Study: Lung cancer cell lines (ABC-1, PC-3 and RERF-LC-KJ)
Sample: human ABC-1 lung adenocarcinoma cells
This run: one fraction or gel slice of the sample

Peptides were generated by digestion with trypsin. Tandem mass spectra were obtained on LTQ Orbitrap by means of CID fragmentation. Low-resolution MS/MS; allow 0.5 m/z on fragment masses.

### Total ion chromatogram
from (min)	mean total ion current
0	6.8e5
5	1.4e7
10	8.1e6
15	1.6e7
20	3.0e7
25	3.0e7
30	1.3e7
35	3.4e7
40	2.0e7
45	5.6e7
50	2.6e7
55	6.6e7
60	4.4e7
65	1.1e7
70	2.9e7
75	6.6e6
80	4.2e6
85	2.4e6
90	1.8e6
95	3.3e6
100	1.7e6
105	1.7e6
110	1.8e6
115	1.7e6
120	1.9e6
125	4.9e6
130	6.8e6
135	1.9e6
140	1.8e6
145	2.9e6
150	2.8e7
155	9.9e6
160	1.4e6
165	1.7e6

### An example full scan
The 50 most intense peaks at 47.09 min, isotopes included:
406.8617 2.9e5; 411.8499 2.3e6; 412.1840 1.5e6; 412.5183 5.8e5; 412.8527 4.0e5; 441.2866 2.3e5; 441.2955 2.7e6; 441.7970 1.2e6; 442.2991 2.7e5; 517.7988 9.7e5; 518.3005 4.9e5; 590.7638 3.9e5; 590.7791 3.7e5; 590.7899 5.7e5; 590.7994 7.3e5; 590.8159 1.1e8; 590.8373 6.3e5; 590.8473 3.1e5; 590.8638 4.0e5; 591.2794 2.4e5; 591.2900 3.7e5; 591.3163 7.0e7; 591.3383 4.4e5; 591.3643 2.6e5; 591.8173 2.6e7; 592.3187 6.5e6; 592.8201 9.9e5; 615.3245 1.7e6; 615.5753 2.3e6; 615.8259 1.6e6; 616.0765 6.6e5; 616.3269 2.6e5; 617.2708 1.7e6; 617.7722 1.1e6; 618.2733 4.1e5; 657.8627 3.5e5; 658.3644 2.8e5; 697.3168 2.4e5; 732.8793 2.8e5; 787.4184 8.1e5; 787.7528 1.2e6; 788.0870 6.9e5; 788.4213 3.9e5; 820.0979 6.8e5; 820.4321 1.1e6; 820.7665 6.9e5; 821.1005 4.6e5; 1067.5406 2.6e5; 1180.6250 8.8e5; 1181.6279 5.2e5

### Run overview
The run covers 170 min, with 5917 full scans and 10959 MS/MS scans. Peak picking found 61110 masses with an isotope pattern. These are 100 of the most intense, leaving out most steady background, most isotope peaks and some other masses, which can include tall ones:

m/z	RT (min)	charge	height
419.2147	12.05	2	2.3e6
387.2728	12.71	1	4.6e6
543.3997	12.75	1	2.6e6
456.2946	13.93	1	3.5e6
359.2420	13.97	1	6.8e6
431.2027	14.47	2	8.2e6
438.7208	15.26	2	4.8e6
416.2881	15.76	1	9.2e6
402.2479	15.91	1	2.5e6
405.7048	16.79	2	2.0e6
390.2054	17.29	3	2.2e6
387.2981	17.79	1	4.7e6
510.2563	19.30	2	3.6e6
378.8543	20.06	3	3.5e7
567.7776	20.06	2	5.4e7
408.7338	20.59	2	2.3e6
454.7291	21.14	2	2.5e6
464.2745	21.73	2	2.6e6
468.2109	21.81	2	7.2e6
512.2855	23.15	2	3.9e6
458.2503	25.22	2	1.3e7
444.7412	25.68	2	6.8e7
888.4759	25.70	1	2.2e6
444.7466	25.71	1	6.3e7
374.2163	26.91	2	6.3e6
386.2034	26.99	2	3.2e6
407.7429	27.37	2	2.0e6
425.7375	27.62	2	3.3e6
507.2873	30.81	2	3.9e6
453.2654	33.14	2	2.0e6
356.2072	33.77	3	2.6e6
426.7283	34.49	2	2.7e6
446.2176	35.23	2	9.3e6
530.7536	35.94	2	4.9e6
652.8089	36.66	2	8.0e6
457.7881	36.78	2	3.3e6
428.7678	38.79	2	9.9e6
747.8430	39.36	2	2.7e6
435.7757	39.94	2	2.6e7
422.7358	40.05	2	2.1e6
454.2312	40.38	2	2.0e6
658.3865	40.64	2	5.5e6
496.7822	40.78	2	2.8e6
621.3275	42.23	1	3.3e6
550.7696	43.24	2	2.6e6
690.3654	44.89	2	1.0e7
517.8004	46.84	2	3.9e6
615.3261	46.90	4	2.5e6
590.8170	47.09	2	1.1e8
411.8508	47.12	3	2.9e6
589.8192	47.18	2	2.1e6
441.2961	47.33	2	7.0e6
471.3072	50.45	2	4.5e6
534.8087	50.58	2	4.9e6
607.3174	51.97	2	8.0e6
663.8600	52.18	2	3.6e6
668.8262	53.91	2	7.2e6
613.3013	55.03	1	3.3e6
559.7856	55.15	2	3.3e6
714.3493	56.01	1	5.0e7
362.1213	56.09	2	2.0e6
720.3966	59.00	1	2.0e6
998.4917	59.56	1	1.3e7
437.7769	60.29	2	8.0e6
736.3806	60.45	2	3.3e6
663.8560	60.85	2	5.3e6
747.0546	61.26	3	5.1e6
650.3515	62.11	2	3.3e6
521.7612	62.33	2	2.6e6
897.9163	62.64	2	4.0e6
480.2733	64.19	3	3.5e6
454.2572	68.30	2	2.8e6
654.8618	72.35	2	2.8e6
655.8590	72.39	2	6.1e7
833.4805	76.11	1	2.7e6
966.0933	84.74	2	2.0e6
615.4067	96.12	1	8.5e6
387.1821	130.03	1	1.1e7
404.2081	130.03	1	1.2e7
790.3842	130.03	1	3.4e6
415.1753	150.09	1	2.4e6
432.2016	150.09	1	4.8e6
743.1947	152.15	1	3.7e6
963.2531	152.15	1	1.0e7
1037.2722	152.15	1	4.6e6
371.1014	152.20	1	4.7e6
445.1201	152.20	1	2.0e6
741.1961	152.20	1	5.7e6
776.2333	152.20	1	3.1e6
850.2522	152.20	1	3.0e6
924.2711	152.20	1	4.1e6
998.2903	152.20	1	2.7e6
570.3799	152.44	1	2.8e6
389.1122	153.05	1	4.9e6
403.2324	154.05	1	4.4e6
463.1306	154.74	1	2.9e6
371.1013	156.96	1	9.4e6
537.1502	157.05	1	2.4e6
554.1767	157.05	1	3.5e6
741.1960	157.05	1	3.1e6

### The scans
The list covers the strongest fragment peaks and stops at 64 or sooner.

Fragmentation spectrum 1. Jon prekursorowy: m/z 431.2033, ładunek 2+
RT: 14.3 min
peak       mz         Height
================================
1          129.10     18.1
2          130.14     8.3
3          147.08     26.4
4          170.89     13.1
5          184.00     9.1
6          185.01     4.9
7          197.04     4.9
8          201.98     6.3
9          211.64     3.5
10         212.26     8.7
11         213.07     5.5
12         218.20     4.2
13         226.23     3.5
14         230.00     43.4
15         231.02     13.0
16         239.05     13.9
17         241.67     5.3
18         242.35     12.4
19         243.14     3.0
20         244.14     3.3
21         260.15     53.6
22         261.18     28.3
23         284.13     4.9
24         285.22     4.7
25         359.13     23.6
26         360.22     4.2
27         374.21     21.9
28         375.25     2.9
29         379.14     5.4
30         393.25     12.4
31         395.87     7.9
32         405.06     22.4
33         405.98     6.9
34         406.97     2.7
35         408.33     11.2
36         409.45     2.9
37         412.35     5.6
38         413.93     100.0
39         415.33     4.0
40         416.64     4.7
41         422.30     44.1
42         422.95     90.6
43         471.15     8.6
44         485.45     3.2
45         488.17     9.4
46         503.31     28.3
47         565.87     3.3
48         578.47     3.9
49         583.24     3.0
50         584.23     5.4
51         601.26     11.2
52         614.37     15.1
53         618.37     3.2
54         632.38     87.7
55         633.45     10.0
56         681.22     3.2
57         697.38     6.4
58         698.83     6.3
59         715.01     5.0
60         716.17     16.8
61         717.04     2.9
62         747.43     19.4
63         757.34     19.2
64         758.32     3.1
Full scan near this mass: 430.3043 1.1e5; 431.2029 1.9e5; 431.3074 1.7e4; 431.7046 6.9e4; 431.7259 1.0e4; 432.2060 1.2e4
Sequences that fit:
- NDEELNK [0.99]
Annotation: 129.10 y1-18, 147.08 y1, 230.00 b2, 244.14 y2-17, 261.18 y2, 359.13 b3, 360.22 b3 M+1, 374.21 y3, 375.25 y3 M+1, 422.30 precursor-18^2, 471.15 b4-17, 488.17 b4, 503.31 y4, 583.24 b5-18, 584.23 b5-17, 601.26 b5, 614.37 y5-18, 632.38 y5, 633.45 y5 M+1, 697.38 b6-18, 747.43 y6

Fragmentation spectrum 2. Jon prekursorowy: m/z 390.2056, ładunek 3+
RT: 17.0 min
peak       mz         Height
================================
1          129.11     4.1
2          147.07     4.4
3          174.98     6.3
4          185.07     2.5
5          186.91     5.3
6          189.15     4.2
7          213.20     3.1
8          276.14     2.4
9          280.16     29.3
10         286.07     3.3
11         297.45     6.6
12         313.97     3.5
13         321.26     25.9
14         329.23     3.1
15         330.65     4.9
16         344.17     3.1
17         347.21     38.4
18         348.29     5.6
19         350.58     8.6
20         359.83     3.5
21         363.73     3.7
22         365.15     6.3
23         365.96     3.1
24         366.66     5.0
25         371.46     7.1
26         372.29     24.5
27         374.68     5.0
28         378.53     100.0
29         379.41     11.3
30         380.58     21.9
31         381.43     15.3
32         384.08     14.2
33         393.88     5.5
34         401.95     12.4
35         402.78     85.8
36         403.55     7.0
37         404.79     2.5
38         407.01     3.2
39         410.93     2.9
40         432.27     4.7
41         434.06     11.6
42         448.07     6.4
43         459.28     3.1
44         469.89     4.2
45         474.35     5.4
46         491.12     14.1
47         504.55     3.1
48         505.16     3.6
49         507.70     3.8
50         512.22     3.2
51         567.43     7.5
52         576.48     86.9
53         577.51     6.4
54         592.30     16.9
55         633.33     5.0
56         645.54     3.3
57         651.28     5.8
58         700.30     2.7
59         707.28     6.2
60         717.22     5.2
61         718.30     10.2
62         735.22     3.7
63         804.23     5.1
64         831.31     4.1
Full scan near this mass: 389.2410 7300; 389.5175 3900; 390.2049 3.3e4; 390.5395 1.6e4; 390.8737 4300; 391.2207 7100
Sequences that fit:
- QVHPDTGISSK [0.99]
Annotation: 147.07 y1, 280.16 b5-18^2, 321.26 y3, 347.21 b3-18, 365.15 b3, 384.08 precursor-18^3, 402.78 y8^2, 434.06 y4, 491.12 y5, 592.30 y6, 707.28 y7, 718.30 b7-17, 735.22 b7

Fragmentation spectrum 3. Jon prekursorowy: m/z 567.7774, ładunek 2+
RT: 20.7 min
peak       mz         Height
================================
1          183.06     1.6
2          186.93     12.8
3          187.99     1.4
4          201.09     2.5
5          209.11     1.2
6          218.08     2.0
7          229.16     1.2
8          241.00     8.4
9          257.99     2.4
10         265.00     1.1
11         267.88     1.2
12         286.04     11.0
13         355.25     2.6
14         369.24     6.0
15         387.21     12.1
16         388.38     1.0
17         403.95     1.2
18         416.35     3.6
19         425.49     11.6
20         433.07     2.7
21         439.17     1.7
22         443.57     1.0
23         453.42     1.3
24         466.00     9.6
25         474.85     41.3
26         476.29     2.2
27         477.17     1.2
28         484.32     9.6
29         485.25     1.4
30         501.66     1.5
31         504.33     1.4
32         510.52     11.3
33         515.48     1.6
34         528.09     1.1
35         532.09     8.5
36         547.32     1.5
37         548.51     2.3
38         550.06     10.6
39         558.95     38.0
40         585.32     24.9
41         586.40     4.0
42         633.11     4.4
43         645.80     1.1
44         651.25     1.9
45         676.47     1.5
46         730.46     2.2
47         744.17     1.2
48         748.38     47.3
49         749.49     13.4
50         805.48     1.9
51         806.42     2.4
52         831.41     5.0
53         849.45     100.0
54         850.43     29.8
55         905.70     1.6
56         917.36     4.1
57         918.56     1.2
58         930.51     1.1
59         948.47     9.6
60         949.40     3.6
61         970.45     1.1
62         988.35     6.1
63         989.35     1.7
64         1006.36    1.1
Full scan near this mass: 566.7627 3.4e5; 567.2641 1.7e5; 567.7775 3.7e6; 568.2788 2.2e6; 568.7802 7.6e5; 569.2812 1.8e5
Sequences that fit:
- DAVTYTEHAK [0.99]
Annotation: 186.93 b2, 201.09 y2-17, 286.04 b3, 355.25 y3, 369.24 b4-18, 387.21 b4, 388.38 b4 M+1, 416.35 y7-18^2, 425.49 y7^2, 474.85 y8^2, 484.32 y4, 485.25 y4 M+1, 510.52 y9^2, 532.09 b5-18, 558.95 precursor-18^2, 585.32 y5, 586.40 y5 M+1, 730.46 y6-18, 748.38 y6, 749.49 y6 M+1, 831.41 y7-18, 849.45 y7, 850.43 y7 M+1, 917.36 b8, 918.56 b8 M+1, 948.47 y8, 949.40 y8 M+1, 988.35 b9, 989.35 b9 M+1

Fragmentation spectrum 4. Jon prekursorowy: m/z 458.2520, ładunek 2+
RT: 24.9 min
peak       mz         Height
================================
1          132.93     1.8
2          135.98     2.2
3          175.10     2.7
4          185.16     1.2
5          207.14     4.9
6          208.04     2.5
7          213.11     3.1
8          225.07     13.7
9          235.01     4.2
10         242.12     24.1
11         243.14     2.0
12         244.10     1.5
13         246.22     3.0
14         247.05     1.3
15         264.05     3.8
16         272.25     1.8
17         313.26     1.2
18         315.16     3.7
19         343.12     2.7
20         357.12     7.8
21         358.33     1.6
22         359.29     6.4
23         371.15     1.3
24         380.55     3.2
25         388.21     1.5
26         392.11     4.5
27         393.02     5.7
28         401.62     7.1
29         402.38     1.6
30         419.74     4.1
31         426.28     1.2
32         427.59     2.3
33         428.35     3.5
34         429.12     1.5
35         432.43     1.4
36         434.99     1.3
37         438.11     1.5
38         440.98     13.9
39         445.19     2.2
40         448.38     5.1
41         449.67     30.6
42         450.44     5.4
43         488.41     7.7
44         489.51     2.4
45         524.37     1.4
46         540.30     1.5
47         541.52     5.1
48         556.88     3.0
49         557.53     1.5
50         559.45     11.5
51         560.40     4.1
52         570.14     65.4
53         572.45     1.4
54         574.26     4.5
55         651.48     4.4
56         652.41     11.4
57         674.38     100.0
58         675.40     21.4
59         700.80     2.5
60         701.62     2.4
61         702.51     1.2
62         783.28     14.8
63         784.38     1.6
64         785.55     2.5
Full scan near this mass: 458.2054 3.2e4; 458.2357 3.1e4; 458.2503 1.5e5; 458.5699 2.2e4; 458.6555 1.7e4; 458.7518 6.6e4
Sequences that fit:
- LQDAEIAR [0.99]
Annotation: 175.10 y1, 225.07 b2-17, 242.12 b2, 246.22 y2, 357.12 b3, 359.29 y3, 428.35 b4, 449.67 precursor-18^2, 488.41 y4, 489.51 y4 M+1, 559.45 y5, 560.40 y5 M+1, 652.41 b6-18, 674.38 y6, 675.40 y6 M+1

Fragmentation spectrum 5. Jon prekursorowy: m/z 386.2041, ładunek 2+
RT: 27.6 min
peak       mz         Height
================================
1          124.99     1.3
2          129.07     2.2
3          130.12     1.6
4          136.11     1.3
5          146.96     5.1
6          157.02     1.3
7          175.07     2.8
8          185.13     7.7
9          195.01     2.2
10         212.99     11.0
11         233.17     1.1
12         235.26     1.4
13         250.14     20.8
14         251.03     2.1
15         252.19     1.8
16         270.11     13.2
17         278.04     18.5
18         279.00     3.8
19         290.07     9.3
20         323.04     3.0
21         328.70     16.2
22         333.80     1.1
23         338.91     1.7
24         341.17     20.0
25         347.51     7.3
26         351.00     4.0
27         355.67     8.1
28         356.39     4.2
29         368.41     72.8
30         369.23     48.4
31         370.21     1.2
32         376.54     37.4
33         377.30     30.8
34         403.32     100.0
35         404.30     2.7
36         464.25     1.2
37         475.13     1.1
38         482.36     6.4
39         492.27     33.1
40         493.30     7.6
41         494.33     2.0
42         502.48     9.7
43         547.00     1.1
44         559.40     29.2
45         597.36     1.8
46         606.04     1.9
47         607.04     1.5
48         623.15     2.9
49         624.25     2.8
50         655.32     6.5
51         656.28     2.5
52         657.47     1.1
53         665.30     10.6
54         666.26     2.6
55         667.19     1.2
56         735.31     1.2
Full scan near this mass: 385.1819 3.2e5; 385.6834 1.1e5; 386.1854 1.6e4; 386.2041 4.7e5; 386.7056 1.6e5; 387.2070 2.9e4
Sequences that fit:
- DPGVLDR [0.99]
Annotation: 175.07 y1, 185.13 a2, 195.01 b2-18, 212.99 b2, 270.11 b3, 290.07 y2, 328.70 y6^2, 403.32 y3, 404.30 y3 M+1, 482.36 b5, 502.48 y4, 559.40 y5, 597.36 b6

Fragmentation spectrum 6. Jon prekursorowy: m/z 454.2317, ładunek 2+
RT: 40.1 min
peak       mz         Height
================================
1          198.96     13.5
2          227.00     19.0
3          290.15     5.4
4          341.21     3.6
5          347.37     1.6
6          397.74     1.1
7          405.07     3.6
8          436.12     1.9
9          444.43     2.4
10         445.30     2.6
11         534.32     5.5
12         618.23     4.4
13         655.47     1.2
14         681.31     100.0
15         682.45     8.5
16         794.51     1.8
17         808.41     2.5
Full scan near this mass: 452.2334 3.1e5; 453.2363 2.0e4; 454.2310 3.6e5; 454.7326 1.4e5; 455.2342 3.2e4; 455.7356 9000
Sequences that fit:
- IIFEDDR [0.99]
Annotation: 198.96 a2, 227.00 b2, 290.15 y2, 341.21 y5^2, 405.07 y3, 445.30 precursor-18^2, 534.32 y4, 618.23 b5, 681.31 y5, 682.45 y5 M+1

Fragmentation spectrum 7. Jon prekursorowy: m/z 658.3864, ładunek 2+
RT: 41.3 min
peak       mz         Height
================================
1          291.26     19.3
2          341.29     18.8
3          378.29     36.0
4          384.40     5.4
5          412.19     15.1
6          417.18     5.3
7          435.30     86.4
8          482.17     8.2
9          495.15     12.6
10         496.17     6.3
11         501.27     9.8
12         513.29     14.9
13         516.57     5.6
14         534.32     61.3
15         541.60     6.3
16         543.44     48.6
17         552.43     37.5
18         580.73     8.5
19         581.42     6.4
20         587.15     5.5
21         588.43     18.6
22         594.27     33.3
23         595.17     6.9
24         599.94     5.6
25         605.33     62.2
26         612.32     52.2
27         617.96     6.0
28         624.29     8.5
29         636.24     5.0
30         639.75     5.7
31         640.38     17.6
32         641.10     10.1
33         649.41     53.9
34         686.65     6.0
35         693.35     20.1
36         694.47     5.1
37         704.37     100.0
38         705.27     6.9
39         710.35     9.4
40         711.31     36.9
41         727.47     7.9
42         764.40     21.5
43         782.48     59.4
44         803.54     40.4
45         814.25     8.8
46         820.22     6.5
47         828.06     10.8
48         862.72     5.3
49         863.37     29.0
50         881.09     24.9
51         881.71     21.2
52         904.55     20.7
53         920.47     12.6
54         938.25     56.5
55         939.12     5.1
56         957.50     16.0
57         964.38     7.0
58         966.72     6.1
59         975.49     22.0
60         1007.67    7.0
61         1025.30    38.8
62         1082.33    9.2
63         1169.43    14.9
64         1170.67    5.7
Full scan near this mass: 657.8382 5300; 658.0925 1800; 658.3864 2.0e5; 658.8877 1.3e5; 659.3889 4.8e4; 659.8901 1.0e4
Sequences that fit:
- VLQATVVAVGSGSK [0.99]
Annotation: 291.26 y3, 341.29 b3, 378.29 y4, 384.40 a4, 412.19 b4, 417.18 y5-18, 435.30 y5, 495.15 b5-18, 513.29 b5, 534.32 y6, 552.43 y12^2, 594.27 b6-18, 595.17 b6-18 M+1, 605.33 y7, 612.32 b6, 649.41 precursor-18^2, 693.35 b7-18, 704.37 y8, 705.27 y8 M+1, 711.31 b7, 764.40 b8-18, 782.48 b8, 803.54 y9, 881.71 b9, 904.55 y10, 920.47 b10-18, 957.50 y11-18, 975.49 y11, 1007.67 b11-18, 1169.43 b13

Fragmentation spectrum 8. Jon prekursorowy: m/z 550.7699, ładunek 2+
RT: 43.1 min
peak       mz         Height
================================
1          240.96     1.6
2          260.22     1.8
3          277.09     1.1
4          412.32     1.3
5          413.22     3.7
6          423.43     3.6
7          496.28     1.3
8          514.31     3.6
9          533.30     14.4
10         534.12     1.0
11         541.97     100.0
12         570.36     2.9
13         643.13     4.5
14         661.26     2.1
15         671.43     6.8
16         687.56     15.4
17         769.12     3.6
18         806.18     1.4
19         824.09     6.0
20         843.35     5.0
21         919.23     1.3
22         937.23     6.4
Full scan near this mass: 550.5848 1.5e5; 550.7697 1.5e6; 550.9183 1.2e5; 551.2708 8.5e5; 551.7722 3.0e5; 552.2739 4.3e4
Sequences that fit:
- QEGDTFYIK [0.99]
Annotation: 260.22 y2, 423.43 y3, 514.31 b5-17, 541.97 precursor-18^2, 570.36 y4, 661.26 b6-17, 671.43 y5, 843.35 y7

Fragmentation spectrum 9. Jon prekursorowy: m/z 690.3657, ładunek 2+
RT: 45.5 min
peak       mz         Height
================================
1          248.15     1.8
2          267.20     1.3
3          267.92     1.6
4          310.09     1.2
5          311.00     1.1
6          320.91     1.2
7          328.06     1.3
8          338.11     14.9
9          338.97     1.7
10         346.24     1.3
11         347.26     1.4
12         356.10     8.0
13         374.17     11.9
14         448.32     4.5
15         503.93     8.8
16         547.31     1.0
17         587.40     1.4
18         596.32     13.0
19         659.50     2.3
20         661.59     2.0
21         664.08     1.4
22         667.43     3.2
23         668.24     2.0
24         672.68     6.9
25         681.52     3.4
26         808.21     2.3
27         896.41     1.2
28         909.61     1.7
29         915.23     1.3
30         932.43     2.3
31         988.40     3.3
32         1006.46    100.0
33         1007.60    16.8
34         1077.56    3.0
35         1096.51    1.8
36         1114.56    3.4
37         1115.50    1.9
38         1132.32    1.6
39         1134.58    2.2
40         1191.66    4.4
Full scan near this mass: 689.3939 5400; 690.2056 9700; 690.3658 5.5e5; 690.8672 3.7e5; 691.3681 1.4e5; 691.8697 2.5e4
Sequences that fit:
- STGGAPTFNVTVTK [0.99]
Annotation: 248.15 y2, 347.26 y3, 356.10 b5-18, 374.17 b5, 448.32 y4, 503.93 y9^2, 547.31 y5, 596.32 y12^2, 681.52 precursor-18^2, 932.43 b10, 988.40 y9-18, 1006.46 y9, 1007.60 y9 M+1, 1077.56 y10, 1114.56 b12-18, 1134.58 y11, 1191.66 y12

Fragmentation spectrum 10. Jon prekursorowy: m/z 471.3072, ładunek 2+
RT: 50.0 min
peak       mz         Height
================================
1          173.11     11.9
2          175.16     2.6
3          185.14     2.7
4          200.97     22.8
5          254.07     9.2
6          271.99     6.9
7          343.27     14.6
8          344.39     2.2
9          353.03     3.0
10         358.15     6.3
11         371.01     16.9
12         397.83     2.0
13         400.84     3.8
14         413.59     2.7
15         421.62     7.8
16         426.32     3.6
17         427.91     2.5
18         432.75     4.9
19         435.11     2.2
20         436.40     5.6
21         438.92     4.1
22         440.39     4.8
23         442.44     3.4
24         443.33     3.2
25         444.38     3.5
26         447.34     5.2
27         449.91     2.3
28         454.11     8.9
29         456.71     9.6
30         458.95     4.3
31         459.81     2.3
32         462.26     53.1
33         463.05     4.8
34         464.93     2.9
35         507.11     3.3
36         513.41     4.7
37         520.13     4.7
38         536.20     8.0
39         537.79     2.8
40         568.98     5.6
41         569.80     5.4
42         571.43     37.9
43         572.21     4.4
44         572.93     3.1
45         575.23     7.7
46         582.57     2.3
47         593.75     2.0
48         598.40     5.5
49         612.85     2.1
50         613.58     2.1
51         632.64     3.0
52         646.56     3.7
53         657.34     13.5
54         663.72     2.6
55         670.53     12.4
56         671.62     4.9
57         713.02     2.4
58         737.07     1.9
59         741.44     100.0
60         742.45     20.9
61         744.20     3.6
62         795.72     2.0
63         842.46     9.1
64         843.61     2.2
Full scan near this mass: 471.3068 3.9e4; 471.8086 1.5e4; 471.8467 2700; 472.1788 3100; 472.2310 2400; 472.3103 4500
Sequences that fit:
- VTAVPTLLK [0.99]
Annotation: 173.11 a2, 200.97 b2, 254.07 b3-18, 271.99 b3, 371.01 b4 or y7^2, 462.26 precursor-18^2, 571.43 y5, 670.53 y6, 671.62 y6 M+1, 741.44 y7, 742.45 y7 M+1, 842.46 y8, 843.61 y8 M+1

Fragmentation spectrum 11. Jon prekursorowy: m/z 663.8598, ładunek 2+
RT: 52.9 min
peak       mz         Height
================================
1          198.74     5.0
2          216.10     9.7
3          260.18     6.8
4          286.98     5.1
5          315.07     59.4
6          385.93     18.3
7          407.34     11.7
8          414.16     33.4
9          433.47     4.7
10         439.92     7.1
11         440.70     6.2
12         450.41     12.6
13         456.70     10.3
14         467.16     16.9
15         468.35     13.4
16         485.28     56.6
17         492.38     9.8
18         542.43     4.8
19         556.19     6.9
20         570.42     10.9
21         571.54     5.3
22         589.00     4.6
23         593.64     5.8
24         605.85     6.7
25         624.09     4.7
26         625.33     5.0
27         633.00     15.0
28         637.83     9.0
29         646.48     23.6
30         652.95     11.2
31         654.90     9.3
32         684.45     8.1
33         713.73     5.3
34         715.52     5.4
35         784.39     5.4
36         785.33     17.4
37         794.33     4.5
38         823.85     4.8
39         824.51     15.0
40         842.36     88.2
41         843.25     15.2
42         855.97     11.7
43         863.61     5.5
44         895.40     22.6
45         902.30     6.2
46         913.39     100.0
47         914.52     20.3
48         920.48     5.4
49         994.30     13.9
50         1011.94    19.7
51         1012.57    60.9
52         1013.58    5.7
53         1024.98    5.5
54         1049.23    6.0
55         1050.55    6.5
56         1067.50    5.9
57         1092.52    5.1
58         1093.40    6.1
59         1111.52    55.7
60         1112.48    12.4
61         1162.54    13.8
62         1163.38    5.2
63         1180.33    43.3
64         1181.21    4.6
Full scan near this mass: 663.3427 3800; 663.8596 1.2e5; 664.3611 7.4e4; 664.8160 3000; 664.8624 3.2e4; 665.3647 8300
Sequences that fit:
- SQVVAGTNYFIK [0.99]
Annotation: 216.10 b2, 260.18 y2, 315.07 b3, 407.34 y3, 414.16 b4, 467.16 b5-18, 485.28 b5, 556.19 y10^2, 570.42 y4, 571.54 y4 M+1, 625.33 b7-18, 654.90 precursor-18^2, 684.45 y5, 785.33 y6, 842.36 y7, 843.25 y7 M+1, 895.40 y8-18, 902.30 b9-18, 913.39 y8, 914.52 y8 M+1, 920.48 b9, 1012.57 y9, 1013.58 y9 M+1, 1050.55 b10-17, 1067.50 b10, 1111.52 y10, 1112.48 y10 M+1, 1162.54 b11-18, 1163.38 b11-18 M+1, 1180.33 b11, 1181.21 b11 M+1

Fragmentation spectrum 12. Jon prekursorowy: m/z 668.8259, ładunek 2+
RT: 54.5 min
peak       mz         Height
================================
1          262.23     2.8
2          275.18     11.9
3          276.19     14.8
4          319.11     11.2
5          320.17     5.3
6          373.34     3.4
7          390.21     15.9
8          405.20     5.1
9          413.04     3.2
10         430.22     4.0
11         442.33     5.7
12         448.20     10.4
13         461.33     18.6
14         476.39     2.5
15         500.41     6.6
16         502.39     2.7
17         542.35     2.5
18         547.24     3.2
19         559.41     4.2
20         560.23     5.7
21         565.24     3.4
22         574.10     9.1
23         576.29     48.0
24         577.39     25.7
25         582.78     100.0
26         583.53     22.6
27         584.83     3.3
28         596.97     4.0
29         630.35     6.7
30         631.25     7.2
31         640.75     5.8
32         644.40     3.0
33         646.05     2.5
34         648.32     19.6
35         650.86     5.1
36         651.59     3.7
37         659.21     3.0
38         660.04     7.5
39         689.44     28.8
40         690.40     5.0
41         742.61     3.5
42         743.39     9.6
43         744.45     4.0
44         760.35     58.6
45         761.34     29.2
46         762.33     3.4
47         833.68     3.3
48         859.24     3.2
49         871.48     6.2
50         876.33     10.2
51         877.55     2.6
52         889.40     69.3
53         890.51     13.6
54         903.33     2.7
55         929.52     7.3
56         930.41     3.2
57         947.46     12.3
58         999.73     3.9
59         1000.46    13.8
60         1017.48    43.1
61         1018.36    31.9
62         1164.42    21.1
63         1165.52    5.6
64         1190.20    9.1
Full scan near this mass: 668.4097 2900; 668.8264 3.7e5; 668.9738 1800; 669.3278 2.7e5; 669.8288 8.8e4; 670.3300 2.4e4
Sequences that fit:
- TAFQEALDAAGDK [0.99]
Annotation: 262.23 y2, 319.11 y3, 320.17 b3, 390.21 y4, 430.22 b4-18, 448.20 b4, 461.33 y5, 560.23 b5-17, 576.29 y6, 582.78 y11^2, 630.35 b6-18, 631.25 b6-17, 648.32 b6, 689.44 y7, 690.40 y7 M+1, 743.39 b7-18 or y8-17, 760.35 y8, 871.48 y9-18, 876.33 b8, 889.40 y9, 890.51 y9 M+1, 929.52 b9-18, 947.46 b9, 1000.46 b10-18 or y10-17, 1017.48 y10, 1018.36 y10 M+1, 1164.42 y11, 1165.52 y11 M+1

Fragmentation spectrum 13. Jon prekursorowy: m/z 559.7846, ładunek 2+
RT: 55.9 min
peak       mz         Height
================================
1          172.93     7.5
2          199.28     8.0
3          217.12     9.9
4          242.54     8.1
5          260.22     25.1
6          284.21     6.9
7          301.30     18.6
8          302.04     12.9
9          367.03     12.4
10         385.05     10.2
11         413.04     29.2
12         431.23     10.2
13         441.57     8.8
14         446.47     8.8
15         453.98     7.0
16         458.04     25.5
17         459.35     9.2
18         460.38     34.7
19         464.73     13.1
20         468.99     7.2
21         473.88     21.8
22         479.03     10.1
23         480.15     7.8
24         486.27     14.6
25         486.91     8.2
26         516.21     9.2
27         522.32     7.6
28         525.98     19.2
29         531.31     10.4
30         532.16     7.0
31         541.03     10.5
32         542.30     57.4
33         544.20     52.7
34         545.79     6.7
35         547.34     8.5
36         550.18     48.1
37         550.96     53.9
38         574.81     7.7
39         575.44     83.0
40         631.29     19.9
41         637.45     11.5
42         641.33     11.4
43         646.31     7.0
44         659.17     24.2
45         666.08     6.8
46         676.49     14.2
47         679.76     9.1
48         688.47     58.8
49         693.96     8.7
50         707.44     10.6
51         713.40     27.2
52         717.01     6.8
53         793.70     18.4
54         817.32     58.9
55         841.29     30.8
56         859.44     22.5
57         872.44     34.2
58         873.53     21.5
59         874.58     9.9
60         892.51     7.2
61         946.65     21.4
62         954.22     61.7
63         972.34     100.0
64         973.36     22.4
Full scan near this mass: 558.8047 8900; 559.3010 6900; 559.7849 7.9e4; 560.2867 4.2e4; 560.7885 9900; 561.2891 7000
Sequences that fit:
- GDEELDSLIK [0.99]
Annotation: 172.93 b2, 260.22 y2, 284.21 b3-18, 302.04 b3, 413.04 b4-18, 431.23 b4, 460.38 y4, 473.88 y8^2, 522.32 y9-18^2, 531.31 y9^2, 544.20 b5, 550.96 precursor-18^2, 575.44 y5, 641.33 b6-18, 659.17 b6, 688.47 y6, 817.32 y7, 841.29 b8-18, 859.44 b8, 946.65 y8, 972.34 b9, 973.36 b9 M+1

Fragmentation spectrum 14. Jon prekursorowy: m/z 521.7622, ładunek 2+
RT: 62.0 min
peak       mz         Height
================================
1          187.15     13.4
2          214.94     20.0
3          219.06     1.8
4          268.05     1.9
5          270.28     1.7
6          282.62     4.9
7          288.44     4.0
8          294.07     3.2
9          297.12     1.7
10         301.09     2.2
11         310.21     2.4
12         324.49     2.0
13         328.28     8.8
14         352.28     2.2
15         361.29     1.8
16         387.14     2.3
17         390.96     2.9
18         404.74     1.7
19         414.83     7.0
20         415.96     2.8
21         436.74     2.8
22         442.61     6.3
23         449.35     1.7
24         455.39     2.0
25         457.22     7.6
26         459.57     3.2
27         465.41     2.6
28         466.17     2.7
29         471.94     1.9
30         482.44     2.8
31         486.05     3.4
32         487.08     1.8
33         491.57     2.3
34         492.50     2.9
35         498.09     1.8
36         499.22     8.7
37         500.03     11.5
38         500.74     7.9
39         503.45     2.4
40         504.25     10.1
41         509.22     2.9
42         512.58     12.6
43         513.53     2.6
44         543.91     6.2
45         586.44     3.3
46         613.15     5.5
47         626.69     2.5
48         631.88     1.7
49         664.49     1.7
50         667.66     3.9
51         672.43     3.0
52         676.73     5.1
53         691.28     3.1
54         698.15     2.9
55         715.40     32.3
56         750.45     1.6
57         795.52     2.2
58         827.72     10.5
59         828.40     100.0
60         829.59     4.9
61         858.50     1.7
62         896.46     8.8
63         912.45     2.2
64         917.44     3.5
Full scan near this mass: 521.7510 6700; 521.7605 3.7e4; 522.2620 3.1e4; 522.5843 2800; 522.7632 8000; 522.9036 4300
Sequences that fit:
- DVIEEYFK [0.99]
Annotation: 187.15 a2, 214.94 b2, 310.21 b3-18, 328.28 b3, 512.58 precursor-18^2, 715.40 y5, 828.40 y6, 829.59 y6 M+1, 896.46 b7

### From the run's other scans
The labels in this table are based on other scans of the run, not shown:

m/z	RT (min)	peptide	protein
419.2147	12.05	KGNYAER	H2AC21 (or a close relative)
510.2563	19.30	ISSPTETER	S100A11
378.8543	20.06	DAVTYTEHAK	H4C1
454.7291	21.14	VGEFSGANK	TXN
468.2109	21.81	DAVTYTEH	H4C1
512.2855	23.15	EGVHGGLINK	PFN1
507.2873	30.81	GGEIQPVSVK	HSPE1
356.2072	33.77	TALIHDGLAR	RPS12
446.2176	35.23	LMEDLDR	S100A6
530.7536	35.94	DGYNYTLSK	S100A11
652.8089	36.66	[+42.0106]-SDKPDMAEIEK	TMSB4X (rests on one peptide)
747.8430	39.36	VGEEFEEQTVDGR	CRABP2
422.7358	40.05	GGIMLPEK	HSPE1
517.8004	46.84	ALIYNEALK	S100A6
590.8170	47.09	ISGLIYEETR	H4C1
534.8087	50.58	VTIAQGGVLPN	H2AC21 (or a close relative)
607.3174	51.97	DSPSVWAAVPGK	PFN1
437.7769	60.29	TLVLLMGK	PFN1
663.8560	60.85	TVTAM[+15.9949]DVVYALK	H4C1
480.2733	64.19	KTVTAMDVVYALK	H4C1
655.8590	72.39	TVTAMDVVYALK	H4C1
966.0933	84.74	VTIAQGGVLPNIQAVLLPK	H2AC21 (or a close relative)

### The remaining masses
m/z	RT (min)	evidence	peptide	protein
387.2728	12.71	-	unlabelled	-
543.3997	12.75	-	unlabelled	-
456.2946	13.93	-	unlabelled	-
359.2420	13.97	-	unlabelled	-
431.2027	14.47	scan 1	NDEELNK	H2AC21 (or a close relative)
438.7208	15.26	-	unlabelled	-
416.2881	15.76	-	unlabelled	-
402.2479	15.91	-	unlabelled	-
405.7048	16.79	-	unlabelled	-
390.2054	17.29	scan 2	QVHPDTGISSK	H2BC5 (or a close relative)
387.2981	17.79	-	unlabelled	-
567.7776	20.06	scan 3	DAVTYTEHAK	H4C1
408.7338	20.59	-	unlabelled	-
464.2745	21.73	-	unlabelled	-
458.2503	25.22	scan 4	LQDAEIAR	S100A6
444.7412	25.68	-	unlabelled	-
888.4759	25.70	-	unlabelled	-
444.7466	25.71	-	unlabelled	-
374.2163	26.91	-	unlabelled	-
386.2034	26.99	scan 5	DPGVLDR	S100A11
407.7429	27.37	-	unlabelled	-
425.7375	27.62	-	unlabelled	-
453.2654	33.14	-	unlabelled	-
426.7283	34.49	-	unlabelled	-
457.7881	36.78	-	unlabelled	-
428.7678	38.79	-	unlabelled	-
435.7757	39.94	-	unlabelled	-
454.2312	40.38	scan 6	IIFEDDR	HINT1
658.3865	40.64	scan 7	VLQATVVAVGSGSK	HSPE1
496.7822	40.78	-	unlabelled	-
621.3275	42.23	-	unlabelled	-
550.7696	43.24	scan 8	QEGDTFYIK	CRABP2
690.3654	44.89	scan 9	STGGAPTFNVTVTK	PFN1
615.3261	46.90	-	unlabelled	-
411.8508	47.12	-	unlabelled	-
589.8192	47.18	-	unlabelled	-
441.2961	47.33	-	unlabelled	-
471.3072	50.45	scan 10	VTAVPTLLK	TXNDC17
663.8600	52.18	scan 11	SQVVAGTNYFIK	CSTB
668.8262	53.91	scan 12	TAFQEALDAAGDK	TXN
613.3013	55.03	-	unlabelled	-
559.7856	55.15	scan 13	GDEELDSLIK	H2AZ1 (or a close relative)
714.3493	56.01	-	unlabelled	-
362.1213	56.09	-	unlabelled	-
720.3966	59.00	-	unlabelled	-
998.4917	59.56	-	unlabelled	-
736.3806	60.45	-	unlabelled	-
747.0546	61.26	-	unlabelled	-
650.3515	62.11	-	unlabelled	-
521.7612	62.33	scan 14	DVIEEYFK	RPS12
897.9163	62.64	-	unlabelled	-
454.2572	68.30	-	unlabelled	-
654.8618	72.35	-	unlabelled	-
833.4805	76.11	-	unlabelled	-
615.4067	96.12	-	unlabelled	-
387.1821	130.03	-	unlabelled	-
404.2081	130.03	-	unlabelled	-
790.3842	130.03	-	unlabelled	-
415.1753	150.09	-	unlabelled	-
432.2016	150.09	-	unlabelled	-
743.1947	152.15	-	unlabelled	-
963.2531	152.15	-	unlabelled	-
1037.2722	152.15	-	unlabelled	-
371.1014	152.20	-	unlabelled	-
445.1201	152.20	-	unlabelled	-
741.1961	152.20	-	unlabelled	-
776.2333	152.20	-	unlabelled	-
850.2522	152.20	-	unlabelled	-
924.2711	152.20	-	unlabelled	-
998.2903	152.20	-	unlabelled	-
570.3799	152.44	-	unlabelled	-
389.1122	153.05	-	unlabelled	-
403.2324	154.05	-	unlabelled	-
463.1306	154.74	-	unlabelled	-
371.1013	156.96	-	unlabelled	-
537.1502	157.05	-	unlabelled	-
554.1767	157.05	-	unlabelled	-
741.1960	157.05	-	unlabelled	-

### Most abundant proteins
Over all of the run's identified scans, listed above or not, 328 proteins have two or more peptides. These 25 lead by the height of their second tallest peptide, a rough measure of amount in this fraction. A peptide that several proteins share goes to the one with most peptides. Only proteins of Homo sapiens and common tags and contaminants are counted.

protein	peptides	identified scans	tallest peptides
Histone H4 (H4C1, P62805)	15	495	1.1e8 1.1e8 6.1e7
Protein S100-A6 (S100A6, P06703)	8	20	1.3e7 9.3e6 3.9e6
Histone H2A type 2-B (H2AC21, Q8IUE6)	8	107	2.2e7 8.2e6 4.9e6
Profilin-1 (PFN1, P07737)	11	72	1.0e7 8.0e6 8.0e6
10 kDa heat shock protein, mitochondrial (HSPE1, P61604)	11	32	5.6e6 5.5e6 3.9e6
Cystatin-B (CSTB, P04080)	6	21	3.6e6 3.6e6 1.3e6
Protein S100-A11 (S100A11, P31949)	6	16	4.9e6 3.6e6 3.2e6
Cellular retinoic acid-binding protein 2 (CRABP2, P29373)	7	19	3.4e6 2.7e6 2.6e6
Small ribosomal subunit protein eS12 (RPS12, P25398)	5	11	2.6e6 2.6e6 1.2e5
Trypsin (P00761, Sus scrofa), a common contaminant	11	54	1.2e7 2.5e6 1.9e6
Thioredoxin (TXN, P10599)	2	12	7.2e6 2.5e6
Histone H2B type 1-D (H2BC5, P58876) (or a close relative)	7	33	7.5e6 2.2e6 1.9e6
Thioredoxin domain-containing protein 17 (TXNDC17, Q9BRA2)	4	20	4.5e6 1.9e6 1.3e6
Cytochrome c (CYCS, P99999)	6	16	1.8e6 1.7e6 8.7e5
Macrophage migration inhibitory factor (MIF, P14174)	8	18	1.6e6 1.5e6 5.0e5
Cytochrome c oxidase subunit 5A, mitochondrial (COX5A, P20674)	7	14	1.7e6 1.5e6 8.5e5
Myosin light polypeptide 6 (MYL6, P60660)	7	10	1.9e6 1.4e6 1.2e6
Elongation factor 1-alpha 1 (EEF1A1, P68104) (or a close relative)	10	16	1.7e6 1.3e6 6.9e5
Cysteine-rich protein 1 (CRIP1, P50238)	3	3	1.6e6 1.3e6 1.8e5
Adenosine 5'-monophosphoramidase HINT1 (HINT1, P49773)	9	12	2.0e6 1.2e6 7.1e4
Anterior gradient protein 2 homolog (AGR2, O95994)	7	54	1.7e6 1.1e6 4.8e5
Cytochrome c oxidase subunit 5B, mitochondrial (COX5B, P10606)	7	10	1.0e6 9.1e5 4.0e5
Cytochrome c oxidase subunit 6C (COX6C, P09669)	2	3	1.1e6 9.0e5
Actin, cytoplasmic 2 (ACTG1, P63261) (or a close relative)	12	23	1.0e6 8.3e5 1.4e5
Large ribosomal subunit protein eL33 (RPL35A, P18077)	5	6	1.2e6 8.2e5 7.3e5